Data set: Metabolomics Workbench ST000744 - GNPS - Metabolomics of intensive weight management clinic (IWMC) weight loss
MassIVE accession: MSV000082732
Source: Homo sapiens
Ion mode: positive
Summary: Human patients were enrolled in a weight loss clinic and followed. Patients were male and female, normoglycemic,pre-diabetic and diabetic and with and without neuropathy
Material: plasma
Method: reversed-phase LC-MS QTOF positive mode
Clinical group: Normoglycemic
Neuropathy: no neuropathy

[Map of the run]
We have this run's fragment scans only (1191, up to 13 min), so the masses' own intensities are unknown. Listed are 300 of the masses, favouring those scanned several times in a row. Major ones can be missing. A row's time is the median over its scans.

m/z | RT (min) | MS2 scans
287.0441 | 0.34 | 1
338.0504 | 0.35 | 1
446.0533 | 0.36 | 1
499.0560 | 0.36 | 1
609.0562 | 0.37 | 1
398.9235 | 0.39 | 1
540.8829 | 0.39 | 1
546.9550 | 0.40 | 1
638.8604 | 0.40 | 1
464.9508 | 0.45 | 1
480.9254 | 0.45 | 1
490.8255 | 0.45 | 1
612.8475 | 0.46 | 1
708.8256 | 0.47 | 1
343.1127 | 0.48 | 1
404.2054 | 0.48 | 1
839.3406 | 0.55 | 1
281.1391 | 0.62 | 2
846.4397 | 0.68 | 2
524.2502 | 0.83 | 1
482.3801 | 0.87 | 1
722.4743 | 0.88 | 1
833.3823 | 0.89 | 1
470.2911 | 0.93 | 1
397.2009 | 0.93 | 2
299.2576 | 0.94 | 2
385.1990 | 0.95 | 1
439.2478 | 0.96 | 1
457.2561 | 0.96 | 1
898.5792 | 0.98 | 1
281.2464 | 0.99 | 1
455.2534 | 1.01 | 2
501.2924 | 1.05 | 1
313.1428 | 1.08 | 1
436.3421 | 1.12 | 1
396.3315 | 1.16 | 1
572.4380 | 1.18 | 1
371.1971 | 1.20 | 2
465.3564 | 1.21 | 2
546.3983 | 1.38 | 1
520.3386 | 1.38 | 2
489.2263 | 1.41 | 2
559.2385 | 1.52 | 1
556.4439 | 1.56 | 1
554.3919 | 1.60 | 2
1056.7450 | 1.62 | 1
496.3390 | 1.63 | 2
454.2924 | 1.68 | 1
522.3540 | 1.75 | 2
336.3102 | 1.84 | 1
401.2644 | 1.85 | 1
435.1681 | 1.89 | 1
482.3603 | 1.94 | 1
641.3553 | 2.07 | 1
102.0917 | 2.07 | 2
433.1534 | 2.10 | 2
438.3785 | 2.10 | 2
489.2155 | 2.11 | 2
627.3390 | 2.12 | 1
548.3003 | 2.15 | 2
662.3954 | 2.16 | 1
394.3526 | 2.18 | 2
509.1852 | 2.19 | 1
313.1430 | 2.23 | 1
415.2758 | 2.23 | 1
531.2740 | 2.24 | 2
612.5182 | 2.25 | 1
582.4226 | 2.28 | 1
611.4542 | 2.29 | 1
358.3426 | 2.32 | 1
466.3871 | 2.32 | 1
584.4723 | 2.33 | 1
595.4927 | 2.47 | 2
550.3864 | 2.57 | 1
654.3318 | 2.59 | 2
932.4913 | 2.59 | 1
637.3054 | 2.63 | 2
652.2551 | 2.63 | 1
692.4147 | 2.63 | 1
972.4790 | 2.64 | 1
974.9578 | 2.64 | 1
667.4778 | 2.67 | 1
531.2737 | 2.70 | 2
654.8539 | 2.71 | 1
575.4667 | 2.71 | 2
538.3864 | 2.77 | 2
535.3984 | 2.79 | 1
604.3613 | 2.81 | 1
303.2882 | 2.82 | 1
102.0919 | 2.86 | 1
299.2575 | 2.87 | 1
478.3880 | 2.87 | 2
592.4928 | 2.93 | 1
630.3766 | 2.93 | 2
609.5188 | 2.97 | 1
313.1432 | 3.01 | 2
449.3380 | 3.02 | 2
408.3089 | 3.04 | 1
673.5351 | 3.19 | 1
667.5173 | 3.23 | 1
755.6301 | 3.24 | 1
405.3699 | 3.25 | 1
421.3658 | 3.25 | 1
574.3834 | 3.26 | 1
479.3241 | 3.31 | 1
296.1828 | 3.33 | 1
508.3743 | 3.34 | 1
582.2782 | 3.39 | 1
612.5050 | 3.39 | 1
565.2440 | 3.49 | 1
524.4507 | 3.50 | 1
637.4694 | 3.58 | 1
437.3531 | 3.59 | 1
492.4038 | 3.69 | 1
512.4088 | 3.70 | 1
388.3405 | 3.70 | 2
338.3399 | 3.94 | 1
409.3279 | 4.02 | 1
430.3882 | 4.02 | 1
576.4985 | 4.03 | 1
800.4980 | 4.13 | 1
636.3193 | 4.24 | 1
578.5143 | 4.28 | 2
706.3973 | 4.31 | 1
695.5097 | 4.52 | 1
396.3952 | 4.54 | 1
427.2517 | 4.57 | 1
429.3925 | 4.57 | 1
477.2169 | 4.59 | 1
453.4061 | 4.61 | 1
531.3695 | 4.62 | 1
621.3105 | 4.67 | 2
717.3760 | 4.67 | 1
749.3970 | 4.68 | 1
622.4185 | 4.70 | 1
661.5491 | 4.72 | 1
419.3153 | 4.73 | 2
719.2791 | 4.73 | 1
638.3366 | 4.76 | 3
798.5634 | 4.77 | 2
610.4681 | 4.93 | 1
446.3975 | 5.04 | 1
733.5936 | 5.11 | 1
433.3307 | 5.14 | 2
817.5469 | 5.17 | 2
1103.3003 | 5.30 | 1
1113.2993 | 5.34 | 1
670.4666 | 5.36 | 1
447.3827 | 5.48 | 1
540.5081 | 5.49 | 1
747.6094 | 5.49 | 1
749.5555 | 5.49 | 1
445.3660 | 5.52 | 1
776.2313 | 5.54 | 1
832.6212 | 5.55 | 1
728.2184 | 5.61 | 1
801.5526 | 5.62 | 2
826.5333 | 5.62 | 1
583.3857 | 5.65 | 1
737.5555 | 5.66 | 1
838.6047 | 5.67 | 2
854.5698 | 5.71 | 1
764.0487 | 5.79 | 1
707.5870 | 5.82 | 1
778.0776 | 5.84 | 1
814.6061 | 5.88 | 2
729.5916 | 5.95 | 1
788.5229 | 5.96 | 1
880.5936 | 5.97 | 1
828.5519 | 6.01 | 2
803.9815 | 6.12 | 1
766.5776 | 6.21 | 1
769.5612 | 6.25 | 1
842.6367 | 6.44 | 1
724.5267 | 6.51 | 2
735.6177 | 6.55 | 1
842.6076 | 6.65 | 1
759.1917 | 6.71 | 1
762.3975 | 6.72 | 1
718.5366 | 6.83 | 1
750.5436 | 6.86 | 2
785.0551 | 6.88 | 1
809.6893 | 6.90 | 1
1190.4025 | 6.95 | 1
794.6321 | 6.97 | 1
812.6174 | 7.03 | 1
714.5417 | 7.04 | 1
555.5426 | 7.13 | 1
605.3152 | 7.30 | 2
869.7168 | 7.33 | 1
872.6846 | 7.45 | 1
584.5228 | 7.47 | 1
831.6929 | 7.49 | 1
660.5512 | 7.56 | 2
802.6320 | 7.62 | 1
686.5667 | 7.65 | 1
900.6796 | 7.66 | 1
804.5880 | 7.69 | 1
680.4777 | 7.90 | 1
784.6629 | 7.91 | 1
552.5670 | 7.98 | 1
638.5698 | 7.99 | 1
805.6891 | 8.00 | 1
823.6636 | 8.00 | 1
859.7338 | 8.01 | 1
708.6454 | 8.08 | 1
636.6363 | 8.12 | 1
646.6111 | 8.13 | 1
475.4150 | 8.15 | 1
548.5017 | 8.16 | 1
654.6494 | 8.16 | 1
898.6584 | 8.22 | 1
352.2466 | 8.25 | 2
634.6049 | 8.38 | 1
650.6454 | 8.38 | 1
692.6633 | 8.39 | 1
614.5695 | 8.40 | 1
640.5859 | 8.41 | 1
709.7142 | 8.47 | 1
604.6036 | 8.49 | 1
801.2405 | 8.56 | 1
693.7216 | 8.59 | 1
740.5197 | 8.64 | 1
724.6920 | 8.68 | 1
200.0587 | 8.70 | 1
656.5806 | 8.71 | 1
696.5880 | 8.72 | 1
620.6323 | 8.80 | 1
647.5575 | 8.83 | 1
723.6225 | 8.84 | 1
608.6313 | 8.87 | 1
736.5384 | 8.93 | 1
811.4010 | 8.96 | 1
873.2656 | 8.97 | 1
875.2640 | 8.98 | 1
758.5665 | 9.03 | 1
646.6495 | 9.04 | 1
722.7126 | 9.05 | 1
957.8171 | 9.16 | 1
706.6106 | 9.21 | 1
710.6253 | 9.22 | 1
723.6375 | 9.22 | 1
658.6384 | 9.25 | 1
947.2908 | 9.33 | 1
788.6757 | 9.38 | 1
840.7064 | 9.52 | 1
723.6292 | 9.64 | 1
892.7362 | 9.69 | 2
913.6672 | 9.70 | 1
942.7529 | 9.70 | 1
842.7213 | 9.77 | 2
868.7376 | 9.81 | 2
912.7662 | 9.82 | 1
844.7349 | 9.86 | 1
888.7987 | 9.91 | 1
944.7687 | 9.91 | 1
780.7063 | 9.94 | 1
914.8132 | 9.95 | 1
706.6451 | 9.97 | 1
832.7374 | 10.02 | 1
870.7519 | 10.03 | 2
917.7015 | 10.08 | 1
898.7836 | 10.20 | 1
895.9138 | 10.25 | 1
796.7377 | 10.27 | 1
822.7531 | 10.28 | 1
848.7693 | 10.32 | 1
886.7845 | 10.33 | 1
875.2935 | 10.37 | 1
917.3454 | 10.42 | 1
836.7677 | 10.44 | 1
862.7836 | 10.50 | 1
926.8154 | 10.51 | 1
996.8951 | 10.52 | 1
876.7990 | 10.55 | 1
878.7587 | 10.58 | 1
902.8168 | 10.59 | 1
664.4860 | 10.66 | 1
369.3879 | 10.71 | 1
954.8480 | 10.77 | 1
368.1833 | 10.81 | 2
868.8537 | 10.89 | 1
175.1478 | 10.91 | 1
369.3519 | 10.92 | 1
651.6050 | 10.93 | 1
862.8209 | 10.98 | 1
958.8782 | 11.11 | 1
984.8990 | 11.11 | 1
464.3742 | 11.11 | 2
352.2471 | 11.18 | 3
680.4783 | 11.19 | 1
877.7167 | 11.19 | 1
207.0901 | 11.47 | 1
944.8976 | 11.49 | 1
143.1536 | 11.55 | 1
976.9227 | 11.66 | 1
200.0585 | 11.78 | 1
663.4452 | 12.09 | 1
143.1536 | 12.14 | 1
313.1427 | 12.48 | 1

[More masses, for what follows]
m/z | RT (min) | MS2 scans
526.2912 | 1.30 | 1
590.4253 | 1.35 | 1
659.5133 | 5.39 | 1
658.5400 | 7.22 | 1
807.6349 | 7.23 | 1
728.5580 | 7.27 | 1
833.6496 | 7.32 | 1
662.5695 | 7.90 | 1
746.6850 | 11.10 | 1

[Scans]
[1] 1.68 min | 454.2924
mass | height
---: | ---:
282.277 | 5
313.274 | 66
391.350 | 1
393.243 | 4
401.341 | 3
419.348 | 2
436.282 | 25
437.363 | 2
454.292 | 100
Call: lysophosphatidylethanolamine; LPE 16:0; C21H44NO7P; [M+H]+.

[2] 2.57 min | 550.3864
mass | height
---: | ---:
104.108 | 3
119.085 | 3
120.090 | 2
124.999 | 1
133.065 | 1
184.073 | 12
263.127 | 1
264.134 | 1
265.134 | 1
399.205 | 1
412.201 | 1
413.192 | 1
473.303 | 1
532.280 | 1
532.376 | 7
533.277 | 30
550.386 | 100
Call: [M+H]+ of LPC 20:1, C28H56NO7P (rule-based lipid annotation).

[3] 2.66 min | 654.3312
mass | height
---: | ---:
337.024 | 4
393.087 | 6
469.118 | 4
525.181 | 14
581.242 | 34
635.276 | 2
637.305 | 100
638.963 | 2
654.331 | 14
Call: Losses from the precursor: NH3 to 637.305. [M+NH4]+ of C33H50O8P2; best candidate, uncertain: CC(C)(C)c1ccc(OP2(=O)OCC3(CO2)COP(=O)(Oc2ccc(C(C)(C)C)cc2C(C)(C)C)OC3)c(C(C)(C)C)c1. Estimated probability 0.63.
Chance of each structure for C33H50O8P2 [M+NH4]+:
- CC(C)(C)c1ccc(OP2(=O)OCC3(CO2)COP(=O)(Oc2ccc(C(C)(C)C)cc2C(C)(C)C)OC3)c(C(C)(C)C)c1, p=63%
- something else, p=37%

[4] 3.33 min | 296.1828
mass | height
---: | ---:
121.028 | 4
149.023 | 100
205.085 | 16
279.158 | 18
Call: [M+NH4]+ of C16H22O4; probably Dibutyl phthalate, CCCCOC(=O)c1ccccc1C(=O)OCCCC or a near isomer. Estimated probability 0.90. Likely class: Benzene and substituted derivatives.
Chance of each structure for C16H22O4 [M+NH4]+:
- Dibutyl phthalate, CCCCOC(=O)c1ccccc1C(=O)OCCCC, p=45%
- Diisobutyl phthalate, CC(C)COC(=O)c1ccccc1C(=O)OCC(C)C, p=3%
- something else, p=52%

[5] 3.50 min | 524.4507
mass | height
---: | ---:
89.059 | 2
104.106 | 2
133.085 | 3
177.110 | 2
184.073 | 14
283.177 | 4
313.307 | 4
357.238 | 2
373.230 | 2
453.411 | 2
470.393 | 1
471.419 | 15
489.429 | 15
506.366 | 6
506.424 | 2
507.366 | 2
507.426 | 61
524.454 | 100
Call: Losses from the precursor: NH3 to 507.426. [M+NH4]+ of C28H58O7; a weak lead is CCCCCCCCCCCCCCCCOCCOCCOCCOCCOCCOCCO or something close to it. Estimated probability 0.61.

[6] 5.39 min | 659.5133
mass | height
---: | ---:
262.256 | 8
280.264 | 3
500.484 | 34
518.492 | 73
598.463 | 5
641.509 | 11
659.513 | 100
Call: Tentatively the lipid PE-Cer 34:2;O2 (C36H71N2O6P, [M+H]+). Estimated probability 0.52.

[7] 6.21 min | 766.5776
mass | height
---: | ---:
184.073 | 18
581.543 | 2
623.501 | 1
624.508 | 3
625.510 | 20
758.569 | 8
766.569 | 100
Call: Level 3: PC O-36:5 | C44H80NO7P | [M+H]+.

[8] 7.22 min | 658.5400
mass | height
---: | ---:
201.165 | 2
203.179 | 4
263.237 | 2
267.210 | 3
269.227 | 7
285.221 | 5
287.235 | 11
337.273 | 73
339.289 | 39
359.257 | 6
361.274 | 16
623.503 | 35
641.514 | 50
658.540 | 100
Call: Fragments are those of a diacylglycerol. Mass fits DG 38:6, C41H68O5, as [M+NH4]+.

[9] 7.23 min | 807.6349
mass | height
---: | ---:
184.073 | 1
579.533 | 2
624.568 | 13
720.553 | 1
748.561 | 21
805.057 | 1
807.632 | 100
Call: [M+Na]+ of SM 40:2;O2, C45H89N2O6P. Estimated probability 0.99.

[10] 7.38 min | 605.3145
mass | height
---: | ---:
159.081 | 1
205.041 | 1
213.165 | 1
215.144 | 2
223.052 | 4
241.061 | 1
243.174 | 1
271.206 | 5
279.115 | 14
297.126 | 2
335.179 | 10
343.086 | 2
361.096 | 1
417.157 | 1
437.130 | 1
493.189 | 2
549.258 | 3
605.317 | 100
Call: Putatively Bis (2,4-di-tert-butylphenyl) pentaerythritol diphosphite (C33H50O6P2, [M+H]+): O1CC2(COP1Oc1ccc(C(C)(C)C)cc1C(C)(C)C)COP(Oc1ccc(C(C)(C)C)cc1C(C)(C)C)OC2

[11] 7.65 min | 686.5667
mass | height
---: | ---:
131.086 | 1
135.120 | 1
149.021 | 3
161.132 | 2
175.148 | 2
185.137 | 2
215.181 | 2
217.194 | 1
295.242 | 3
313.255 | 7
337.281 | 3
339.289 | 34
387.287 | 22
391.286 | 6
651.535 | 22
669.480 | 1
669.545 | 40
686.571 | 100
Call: Lipid: DG 18:1_22:5 (C43H72O5, [M+NH4]+).

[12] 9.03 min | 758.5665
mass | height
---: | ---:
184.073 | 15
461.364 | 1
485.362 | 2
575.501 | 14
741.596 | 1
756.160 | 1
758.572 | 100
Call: Lipid: PC 34:2 (C42H80NO8P, [M+H]+). Sum composition; the individual chains are not resolved.

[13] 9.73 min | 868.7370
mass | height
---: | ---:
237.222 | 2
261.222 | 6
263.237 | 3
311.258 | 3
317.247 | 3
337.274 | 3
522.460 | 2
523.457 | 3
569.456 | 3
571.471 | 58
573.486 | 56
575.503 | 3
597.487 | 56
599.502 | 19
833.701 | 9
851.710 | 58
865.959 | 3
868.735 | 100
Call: [M+NH4]+ of TG 52:6, C55H94O6 (rule-based lipid annotation).

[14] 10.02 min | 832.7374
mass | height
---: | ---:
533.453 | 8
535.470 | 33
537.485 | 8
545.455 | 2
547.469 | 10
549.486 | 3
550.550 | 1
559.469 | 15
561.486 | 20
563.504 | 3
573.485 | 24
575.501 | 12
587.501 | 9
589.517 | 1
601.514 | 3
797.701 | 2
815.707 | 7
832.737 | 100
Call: Lipid: TG 49:3 (C52H94O6, [M+NH4]+).

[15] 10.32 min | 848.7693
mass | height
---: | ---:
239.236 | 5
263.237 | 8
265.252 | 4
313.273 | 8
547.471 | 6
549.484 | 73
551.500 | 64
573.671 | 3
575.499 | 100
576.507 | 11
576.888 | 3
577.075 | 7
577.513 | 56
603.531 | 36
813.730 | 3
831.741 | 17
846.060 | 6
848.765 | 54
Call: [M+NH4]+ of TG 50:2, C53H98O6 (rule-based lipid annotation).

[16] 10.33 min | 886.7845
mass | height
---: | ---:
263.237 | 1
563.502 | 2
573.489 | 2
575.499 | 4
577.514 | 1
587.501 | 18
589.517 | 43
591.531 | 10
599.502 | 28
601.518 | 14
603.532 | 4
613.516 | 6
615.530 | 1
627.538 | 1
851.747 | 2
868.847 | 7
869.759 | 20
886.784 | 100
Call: triacylglycerol; TG 53:4; C56H100O6; [M+NH4]+. Sum composition; the individual chains are not resolved.

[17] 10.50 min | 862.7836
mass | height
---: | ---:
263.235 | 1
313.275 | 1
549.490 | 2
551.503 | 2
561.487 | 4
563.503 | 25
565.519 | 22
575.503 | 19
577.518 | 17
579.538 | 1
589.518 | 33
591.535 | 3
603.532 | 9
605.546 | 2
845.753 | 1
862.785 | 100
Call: Level 3: TG 51:2 | C54H100O6 | [M+NH4]+.

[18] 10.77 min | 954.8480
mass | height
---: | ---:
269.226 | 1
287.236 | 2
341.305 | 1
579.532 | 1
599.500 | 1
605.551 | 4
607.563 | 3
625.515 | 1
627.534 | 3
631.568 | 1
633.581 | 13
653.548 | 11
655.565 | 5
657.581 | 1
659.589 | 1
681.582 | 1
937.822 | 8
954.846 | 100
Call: Lipid: TG 58:5 (C61H108O6, [M+NH4]+). Only the total of carbons and double bonds is known.

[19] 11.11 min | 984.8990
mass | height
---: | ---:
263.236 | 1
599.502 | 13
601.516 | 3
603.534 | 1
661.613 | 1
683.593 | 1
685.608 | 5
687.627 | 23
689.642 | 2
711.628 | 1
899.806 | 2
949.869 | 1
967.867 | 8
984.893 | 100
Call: triacylglycerol; TG 60:4; C63H114O6; [M+NH4]+.

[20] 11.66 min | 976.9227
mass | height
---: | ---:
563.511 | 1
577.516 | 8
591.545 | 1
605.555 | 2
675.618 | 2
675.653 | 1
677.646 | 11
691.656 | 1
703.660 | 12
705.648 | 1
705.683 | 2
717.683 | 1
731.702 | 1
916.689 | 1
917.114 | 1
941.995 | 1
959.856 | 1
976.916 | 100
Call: Level 3: TG 59:1 | C62H118O6 | [M+NH4]+.

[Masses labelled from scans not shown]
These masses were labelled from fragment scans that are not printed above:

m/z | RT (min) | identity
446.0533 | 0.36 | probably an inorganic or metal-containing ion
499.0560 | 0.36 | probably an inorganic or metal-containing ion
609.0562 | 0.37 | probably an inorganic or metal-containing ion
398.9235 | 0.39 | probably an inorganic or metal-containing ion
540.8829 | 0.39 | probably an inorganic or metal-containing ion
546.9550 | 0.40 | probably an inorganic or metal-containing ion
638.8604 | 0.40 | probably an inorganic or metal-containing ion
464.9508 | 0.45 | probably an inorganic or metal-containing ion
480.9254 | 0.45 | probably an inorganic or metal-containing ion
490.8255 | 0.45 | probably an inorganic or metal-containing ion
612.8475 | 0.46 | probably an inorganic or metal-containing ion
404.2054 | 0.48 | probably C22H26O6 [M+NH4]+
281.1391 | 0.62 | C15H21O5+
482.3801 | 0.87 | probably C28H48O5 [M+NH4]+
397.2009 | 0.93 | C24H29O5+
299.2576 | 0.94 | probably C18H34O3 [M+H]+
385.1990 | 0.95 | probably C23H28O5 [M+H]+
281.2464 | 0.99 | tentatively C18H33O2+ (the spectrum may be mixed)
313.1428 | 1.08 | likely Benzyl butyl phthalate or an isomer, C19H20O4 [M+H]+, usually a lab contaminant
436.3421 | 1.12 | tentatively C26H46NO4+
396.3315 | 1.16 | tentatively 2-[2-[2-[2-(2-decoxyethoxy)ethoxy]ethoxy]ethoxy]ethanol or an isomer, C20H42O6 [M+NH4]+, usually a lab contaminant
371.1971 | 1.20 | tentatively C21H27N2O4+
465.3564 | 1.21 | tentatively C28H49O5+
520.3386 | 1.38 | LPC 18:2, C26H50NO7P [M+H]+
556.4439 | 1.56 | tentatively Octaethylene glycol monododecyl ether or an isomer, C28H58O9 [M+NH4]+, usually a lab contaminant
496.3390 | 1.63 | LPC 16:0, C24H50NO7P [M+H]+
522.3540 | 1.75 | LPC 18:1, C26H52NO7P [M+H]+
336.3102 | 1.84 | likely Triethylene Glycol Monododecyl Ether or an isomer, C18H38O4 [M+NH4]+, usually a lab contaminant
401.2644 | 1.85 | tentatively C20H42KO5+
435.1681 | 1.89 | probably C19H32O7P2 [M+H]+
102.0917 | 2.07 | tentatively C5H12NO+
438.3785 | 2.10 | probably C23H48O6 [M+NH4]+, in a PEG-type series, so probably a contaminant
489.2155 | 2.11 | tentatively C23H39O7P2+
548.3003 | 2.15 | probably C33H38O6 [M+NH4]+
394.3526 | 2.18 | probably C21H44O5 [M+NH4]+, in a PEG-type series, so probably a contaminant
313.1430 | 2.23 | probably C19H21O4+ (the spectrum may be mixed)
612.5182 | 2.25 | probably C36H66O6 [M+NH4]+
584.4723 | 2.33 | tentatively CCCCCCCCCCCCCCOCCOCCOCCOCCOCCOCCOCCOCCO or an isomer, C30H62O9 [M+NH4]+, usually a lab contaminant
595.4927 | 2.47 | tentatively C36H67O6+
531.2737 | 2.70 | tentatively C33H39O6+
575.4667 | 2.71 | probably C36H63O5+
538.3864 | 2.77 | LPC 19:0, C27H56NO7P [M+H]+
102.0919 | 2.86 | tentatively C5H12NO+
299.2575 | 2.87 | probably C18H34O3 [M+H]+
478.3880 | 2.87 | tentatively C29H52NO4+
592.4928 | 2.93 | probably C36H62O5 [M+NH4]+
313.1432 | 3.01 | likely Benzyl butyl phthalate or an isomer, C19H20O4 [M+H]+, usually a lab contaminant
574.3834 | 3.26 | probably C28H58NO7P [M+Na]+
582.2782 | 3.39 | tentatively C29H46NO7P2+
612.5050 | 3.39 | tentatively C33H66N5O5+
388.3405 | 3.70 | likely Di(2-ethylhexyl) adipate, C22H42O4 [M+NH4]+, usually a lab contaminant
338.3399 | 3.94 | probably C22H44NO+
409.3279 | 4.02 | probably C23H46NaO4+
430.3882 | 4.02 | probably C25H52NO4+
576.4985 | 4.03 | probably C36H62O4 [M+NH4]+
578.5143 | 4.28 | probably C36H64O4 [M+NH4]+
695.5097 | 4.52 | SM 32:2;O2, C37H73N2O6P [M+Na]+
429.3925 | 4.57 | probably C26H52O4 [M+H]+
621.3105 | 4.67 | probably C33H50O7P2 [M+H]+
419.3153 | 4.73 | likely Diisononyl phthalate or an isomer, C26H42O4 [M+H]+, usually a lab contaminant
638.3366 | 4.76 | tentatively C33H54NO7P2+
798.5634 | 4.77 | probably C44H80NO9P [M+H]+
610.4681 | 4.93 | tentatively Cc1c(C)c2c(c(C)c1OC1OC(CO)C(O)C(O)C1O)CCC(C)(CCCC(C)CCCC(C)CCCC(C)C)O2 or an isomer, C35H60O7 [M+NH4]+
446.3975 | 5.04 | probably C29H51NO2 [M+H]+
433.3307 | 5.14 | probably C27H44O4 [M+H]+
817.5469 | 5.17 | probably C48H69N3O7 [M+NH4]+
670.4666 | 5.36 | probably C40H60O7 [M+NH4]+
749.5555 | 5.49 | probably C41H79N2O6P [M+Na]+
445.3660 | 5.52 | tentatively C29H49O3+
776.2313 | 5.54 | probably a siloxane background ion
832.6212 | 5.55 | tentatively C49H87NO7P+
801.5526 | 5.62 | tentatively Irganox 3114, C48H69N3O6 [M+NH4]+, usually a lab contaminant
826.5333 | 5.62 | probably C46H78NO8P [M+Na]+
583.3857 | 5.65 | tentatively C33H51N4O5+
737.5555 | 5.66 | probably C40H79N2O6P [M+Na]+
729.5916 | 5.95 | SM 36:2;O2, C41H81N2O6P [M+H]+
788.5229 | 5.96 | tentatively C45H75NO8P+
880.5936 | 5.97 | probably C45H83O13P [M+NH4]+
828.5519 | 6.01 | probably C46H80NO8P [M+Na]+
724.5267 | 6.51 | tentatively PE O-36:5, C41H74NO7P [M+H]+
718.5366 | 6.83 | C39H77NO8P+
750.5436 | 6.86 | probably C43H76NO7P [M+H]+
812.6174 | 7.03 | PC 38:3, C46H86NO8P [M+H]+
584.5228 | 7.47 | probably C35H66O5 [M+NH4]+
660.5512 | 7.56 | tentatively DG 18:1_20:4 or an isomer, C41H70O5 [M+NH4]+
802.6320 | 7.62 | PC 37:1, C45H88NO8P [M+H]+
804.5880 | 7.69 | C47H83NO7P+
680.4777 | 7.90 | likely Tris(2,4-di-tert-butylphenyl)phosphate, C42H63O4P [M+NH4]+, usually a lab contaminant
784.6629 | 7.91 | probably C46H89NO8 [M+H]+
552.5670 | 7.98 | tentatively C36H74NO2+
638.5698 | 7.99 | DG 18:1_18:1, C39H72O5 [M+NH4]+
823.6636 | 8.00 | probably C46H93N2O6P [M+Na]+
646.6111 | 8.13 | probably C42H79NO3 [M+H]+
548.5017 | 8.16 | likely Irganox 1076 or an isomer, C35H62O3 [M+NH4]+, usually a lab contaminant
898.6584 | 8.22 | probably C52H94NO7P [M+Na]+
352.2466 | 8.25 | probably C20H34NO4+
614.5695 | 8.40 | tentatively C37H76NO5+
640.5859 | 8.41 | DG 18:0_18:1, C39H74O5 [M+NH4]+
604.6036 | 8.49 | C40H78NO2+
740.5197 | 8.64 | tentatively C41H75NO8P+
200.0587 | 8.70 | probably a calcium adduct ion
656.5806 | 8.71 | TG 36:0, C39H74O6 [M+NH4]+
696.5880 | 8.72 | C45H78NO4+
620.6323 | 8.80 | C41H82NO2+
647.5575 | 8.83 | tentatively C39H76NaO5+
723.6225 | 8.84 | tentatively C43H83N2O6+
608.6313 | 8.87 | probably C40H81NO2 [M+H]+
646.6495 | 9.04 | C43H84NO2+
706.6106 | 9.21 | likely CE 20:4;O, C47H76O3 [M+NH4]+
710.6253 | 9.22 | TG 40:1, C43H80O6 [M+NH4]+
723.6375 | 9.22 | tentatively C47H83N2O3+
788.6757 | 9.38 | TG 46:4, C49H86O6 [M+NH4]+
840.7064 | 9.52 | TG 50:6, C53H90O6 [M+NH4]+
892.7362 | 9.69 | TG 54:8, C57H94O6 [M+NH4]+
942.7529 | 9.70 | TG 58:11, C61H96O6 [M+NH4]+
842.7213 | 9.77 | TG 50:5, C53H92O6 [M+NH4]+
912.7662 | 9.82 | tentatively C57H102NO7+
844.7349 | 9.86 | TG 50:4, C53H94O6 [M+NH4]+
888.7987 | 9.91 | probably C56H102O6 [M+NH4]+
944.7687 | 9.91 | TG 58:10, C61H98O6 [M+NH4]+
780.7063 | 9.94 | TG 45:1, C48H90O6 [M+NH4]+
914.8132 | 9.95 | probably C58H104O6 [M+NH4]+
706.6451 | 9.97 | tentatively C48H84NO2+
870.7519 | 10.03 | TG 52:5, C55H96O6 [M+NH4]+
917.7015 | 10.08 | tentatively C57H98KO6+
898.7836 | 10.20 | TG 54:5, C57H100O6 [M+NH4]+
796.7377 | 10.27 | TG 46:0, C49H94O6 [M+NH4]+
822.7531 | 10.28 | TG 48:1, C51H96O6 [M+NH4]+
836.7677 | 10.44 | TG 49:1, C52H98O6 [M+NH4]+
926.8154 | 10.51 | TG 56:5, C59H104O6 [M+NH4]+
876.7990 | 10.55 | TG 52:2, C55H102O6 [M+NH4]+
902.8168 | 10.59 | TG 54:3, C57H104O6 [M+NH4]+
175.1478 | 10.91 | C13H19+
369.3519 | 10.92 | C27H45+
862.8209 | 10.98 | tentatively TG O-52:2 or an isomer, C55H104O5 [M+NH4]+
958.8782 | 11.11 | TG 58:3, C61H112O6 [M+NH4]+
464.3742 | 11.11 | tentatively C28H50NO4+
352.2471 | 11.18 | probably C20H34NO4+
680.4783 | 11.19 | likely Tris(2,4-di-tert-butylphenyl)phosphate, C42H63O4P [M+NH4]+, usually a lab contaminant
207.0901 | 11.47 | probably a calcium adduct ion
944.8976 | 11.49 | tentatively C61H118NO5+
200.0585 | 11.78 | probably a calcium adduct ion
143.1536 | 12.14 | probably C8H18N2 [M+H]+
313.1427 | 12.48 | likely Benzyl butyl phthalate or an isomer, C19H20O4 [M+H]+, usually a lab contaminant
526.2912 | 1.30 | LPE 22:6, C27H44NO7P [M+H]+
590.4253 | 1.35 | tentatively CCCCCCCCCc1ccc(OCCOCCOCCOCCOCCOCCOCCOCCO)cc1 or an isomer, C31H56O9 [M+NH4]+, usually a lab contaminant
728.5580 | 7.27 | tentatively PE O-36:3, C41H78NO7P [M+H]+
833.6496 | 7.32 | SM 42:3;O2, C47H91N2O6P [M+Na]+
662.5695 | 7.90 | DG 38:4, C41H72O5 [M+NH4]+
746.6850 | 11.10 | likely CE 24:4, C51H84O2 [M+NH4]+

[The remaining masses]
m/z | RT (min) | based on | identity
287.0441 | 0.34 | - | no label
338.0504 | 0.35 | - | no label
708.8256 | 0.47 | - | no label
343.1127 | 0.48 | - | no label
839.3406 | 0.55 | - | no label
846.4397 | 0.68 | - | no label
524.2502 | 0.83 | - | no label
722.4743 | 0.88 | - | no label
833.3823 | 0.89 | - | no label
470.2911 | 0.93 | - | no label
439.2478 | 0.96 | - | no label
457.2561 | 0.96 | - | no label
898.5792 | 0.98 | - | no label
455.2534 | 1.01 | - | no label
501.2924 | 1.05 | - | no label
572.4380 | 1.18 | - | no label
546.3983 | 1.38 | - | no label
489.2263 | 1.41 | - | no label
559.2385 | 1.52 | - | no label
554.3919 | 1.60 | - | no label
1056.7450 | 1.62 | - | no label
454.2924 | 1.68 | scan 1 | LPE 16:0, C21H44NO7P [M+H]+
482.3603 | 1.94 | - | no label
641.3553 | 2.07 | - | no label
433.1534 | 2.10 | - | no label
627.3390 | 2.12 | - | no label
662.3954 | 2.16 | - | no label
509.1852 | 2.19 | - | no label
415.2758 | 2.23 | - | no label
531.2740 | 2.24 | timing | probably [M+H]+ of the molecule that gives 548.3003 (C33H38O6)
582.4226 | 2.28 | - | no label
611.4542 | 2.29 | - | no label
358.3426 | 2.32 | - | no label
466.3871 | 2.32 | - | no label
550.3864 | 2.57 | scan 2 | LPC 20:1, C28H56NO7P [M+H]+
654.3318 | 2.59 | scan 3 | tentatively CC(C)(C)c1ccc(OP2(=O)OCC3(CO2)COP(=O)(Oc2ccc(C(C)(C)C)cc2C(C)(C)C)OC3)c(C(C)(C)C)c1, C33H50O8P2 [M+NH4]+, usually a lab contaminant
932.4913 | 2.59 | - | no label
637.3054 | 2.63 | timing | probably [M+H]+ of the molecule that gives 654.3318 (C33H50O8P2), usually a lab contaminant
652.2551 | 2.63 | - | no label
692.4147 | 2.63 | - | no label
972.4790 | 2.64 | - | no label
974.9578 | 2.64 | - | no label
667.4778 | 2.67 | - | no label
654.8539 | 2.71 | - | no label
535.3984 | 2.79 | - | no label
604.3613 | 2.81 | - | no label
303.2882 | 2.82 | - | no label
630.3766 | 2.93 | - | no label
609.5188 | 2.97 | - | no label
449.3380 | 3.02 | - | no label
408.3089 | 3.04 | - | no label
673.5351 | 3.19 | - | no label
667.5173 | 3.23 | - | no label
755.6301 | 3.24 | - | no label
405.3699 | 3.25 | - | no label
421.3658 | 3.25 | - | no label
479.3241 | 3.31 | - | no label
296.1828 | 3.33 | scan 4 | likely Dibutyl phthalate or an isomer, C16H22O4 [M+NH4]+, usually a lab contaminant
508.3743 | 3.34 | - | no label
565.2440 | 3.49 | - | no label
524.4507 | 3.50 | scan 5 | tentatively CCCCCCCCCCCCCCCCOCCOCCOCCOCCOCCOCCO or an isomer, C28H58O7 [M+NH4]+, usually a lab contaminant
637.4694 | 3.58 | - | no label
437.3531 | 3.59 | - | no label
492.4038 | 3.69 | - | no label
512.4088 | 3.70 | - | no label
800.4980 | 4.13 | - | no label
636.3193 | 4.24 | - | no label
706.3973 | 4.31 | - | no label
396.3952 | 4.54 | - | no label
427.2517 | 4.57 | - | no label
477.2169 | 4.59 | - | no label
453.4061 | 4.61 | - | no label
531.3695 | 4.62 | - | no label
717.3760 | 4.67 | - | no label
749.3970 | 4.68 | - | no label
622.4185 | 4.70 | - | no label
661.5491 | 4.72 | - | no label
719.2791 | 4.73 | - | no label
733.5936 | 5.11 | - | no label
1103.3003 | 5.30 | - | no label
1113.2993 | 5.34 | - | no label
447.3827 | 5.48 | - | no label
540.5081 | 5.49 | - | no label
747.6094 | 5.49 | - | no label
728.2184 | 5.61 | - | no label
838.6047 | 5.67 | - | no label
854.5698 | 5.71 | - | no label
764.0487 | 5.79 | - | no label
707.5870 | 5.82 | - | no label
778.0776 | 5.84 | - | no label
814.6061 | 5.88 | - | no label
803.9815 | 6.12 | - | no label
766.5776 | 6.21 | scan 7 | PC O-36:5, C44H80NO7P [M+H]+
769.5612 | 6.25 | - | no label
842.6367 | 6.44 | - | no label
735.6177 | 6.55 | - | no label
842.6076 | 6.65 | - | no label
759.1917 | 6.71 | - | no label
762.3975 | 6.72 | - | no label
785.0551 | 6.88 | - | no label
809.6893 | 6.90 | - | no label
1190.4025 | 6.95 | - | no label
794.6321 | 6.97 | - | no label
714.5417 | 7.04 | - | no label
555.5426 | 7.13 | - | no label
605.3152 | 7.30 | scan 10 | putatively Bis (2,4-di-tert-butylphenyl) pentaerythritol diphosphite, C33H50O6P2 [M+H]+, usually a lab contaminant
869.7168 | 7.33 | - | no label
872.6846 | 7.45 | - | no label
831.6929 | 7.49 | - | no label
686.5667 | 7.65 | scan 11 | DG 18:1_22:5, C43H72O5 [M+NH4]+
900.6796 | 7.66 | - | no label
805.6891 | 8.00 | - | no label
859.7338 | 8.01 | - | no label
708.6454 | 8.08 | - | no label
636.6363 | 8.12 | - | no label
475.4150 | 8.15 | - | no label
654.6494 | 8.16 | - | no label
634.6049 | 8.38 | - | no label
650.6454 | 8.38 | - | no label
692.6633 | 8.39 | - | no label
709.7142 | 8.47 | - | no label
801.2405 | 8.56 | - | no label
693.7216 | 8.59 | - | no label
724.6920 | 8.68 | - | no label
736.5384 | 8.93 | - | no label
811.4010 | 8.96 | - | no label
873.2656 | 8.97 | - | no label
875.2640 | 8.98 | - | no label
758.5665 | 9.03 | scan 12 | PC 34:2, C42H80NO8P [M+H]+
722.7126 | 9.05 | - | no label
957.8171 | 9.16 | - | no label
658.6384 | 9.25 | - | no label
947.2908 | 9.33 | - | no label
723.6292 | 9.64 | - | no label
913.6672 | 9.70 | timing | probably [M+K]+ of the molecule that gives 892.7362 (TG 54:8)
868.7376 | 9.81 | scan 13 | TG 52:6, C55H94O6 [M+NH4]+
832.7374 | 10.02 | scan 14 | TG 49:3, C52H94O6 [M+NH4]+
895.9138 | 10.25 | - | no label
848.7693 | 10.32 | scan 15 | TG 50:2, C53H98O6 [M+NH4]+
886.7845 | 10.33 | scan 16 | TG 53:4, C56H100O6 [M+NH4]+
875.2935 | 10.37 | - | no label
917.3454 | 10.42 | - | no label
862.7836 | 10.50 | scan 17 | TG 51:2, C54H100O6 [M+NH4]+
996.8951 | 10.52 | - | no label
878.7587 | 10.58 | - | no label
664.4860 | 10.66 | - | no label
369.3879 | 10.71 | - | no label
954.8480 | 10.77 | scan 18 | TG 58:5, C61H108O6 [M+NH4]+
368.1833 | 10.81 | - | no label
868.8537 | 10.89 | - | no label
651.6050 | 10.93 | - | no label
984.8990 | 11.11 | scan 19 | TG 60:4, C63H114O6 [M+NH4]+
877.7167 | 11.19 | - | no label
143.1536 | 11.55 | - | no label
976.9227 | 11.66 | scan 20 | TG 59:1, C62H118O6 [M+NH4]+
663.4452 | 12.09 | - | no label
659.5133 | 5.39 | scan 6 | tentatively PE-Cer 34:2;O2, C36H71N2O6P [M+H]+
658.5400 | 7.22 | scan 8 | DG 38:6, C41H68O5 [M+NH4]+
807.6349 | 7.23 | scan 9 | SM 40:2;O2, C45H89N2O6P [M+Na]+

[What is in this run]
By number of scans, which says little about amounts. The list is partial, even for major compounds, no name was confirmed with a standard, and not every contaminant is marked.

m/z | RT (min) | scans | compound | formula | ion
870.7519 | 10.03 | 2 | TG 52:5 | C55H96O6 | [M+NH4]+
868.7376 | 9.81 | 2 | TG 52:6 | C55H94O6 | [M+NH4]+
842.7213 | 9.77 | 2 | TG 50:5 | C53H92O6 | [M+NH4]+
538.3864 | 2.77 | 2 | LPC 19:0 | C27H56NO7P | [M+H]+
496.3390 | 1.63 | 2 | LPC 16:0 | C24H50NO7P | [M+H]+
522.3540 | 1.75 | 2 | LPC 18:1 | C26H52NO7P | [M+H]+
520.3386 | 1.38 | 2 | LPC 18:2 | C26H50NO7P | [M+H]+
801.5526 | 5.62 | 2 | tentatively Irganox 3114, usually a lab contaminant | C48H69N3O6 | [M+NH4]+
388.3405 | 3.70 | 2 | likely Di(2-ethylhexyl) adipate, usually a lab contaminant | C22H42O4 | [M+NH4]+
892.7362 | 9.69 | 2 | TG 54:8 | C57H94O6 | [M+NH4]+
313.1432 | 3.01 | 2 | likely Benzyl butyl phthalate or an isomer, usually a lab contaminant | C19H20O4 | [M+H]+
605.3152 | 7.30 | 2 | putatively Bis (2,4-di-tert-butylphenyl) pentaerythritol diphosphite, usually a lab contaminant | C33H50O6P2 | [M+H]+
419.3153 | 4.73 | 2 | likely Diisononyl phthalate or an isomer, usually a lab contaminant | C26H42O4 | [M+H]+
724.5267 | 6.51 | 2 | tentatively PE O-36:5 | C41H74NO7P | [M+H]+
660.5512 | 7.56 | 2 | tentatively DG 18:1_20:4 or an isomer | C41H70O5 | [M+NH4]+
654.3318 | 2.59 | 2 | tentatively CC(C)(C)c1ccc(OP2(=O)OCC3(CO2)COP(=O)(Oc2ccc(C(C)(C)C)cc2C(C)(C)C)OC3)c(C(C)(C)C)c1, usually a lab contaminant | C33H50O8P2 | [M+NH4]+
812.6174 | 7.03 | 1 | PC 38:3 | C46H86NO8P | [M+H]+
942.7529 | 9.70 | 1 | TG 58:11 | C61H96O6 | [M+NH4]+
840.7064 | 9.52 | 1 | TG 50:6 | C53H90O6 | [M+NH4]+
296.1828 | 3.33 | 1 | likely Dibutyl phthalate or an isomer, usually a lab contaminant | C16H22O4 | [M+NH4]+
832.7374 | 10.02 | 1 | TG 49:3 | C52H94O6 | [M+NH4]+
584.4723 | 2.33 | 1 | tentatively CCCCCCCCCCCCCCOCCOCCOCCOCCOCCOCCOCCOCCO or an isomer, usually a lab contaminant | C30H62O9 | [M+NH4]+
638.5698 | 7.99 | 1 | DG 18:1_18:1 | C39H72O5 | [M+NH4]+
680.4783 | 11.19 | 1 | likely Tris(2,4-di-tert-butylphenyl)phosphate, usually a lab contaminant | C42H63O4P | [M+NH4]+
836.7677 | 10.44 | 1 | TG 49:1 | C52H98O6 | [M+NH4]+
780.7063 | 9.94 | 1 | TG 45:1 | C48H90O6 | [M+NH4]+
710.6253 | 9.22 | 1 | TG 40:1 | C43H80O6 | [M+NH4]+
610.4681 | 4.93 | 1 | tentatively Cc1c(C)c2c(c(C)c1OC1OC(CO)C(O)C(O)C1O)CCC(C)(CCCC(C)CCCC(C)CCCC(C)C)O2 or an isomer | C35H60O7 | [M+NH4]+
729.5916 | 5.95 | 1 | SM 36:2;O2 | C41H81N2O6P | [M+H]+
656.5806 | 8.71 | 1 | TG 36:0 | C39H74O6 | [M+NH4]+
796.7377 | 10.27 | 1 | TG 46:0 | C49H94O6 | [M+NH4]+
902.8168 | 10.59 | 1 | TG 54:3 | C57H104O6 | [M+NH4]+
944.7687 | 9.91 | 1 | TG 58:10 | C61H98O6 | [M+NH4]+
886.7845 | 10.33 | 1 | TG 53:4 | C56H100O6 | [M+NH4]+
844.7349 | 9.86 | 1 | TG 50:4 | C53H94O6 | [M+NH4]+
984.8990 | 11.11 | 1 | TG 60:4 | C63H114O6 | [M+NH4]+
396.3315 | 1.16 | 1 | tentatively 2-[2-[2-[2-(2-decoxyethoxy)ethoxy]ethoxy]ethoxy]ethanol or an isomer, usually a lab contaminant | C20H42O6 | [M+NH4]+
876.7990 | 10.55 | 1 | TG 52:2 | C55H102O6 | [M+NH4]+
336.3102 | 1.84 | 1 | likely Triethylene Glycol Monododecyl Ether or an isomer, usually a lab contaminant | C18H38O4 | [M+NH4]+
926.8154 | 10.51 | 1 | TG 56:5 | C59H104O6 | [M+NH4]+
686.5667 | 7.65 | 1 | DG 18:1_22:5 | C43H72O5 | [M+NH4]+
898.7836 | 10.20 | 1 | TG 54:5 | C57H100O6 | [M+NH4]+
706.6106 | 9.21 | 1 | likely CE 20:4;O | C47H76O3 | [M+NH4]+
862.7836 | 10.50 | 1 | TG 51:2 | C54H100O6 | [M+NH4]+
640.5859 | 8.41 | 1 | DG 18:0_18:1 | C39H74O5 | [M+NH4]+
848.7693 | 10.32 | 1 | TG 50:2 | C53H98O6 | [M+NH4]+
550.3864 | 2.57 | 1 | LPC 20:1 | C28H56NO7P | [M+H]+
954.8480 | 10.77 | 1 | TG 58:5 | C61H108O6 | [M+NH4]+
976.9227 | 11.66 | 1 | TG 59:1 | C62H118O6 | [M+NH4]+
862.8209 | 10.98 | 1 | tentatively TG O-52:2 or an isomer | C55H104O5 | [M+NH4]+
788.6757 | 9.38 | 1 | TG 46:4 | C49H86O6 | [M+NH4]+
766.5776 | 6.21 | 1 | PC O-36:5 | C44H80NO7P | [M+H]+
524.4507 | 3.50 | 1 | tentatively CCCCCCCCCCCCCCCCOCCOCCOCCOCCOCCOCCO or an isomer, usually a lab contaminant | C28H58O7 | [M+NH4]+
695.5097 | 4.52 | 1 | SM 32:2;O2 | C37H73N2O6P | [M+Na]+
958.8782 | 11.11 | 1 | TG 58:3 | C61H112O6 | [M+NH4]+
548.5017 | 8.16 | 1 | likely Irganox 1076 or an isomer, usually a lab contaminant | C35H62O3 | [M+NH4]+
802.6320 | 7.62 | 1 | PC 37:1 | C45H88NO8P | [M+H]+
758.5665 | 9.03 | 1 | PC 34:2 | C42H80NO8P | [M+H]+
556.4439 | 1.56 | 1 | tentatively Octaethylene glycol monododecyl ether or an isomer, usually a lab contaminant | C28H58O9 | [M+NH4]+
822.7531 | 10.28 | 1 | TG 48:1 | C51H96O6 | [M+NH4]+
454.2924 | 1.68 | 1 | LPE 16:0 | C21H44NO7P | [M+H]+
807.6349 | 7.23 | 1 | SM 40:2;O2 | C45H89N2O6P | [M+Na]+
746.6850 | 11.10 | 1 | likely CE 24:4 | C51H84O2 | [M+NH4]+
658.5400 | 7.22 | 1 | DG 38:6 | C41H68O5 | [M+NH4]+
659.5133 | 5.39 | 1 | tentatively PE-Cer 34:2;O2 | C36H71N2O6P | [M+H]+
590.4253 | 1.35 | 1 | tentatively CCCCCCCCCc1ccc(OCCOCCOCCOCCOCCOCCOCCOCCO)cc1 or an isomer, usually a lab contaminant | C31H56O9 | [M+NH4]+
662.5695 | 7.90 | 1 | DG 38:4 | C41H72O5 | [M+NH4]+
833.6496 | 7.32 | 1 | SM 42:3;O2 | C47H91N2O6P | [M+Na]+
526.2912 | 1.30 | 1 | LPE 22:6 | C27H44NO7P | [M+H]+
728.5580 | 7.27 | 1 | tentatively PE O-36:3 | C41H78NO7P | [M+H]+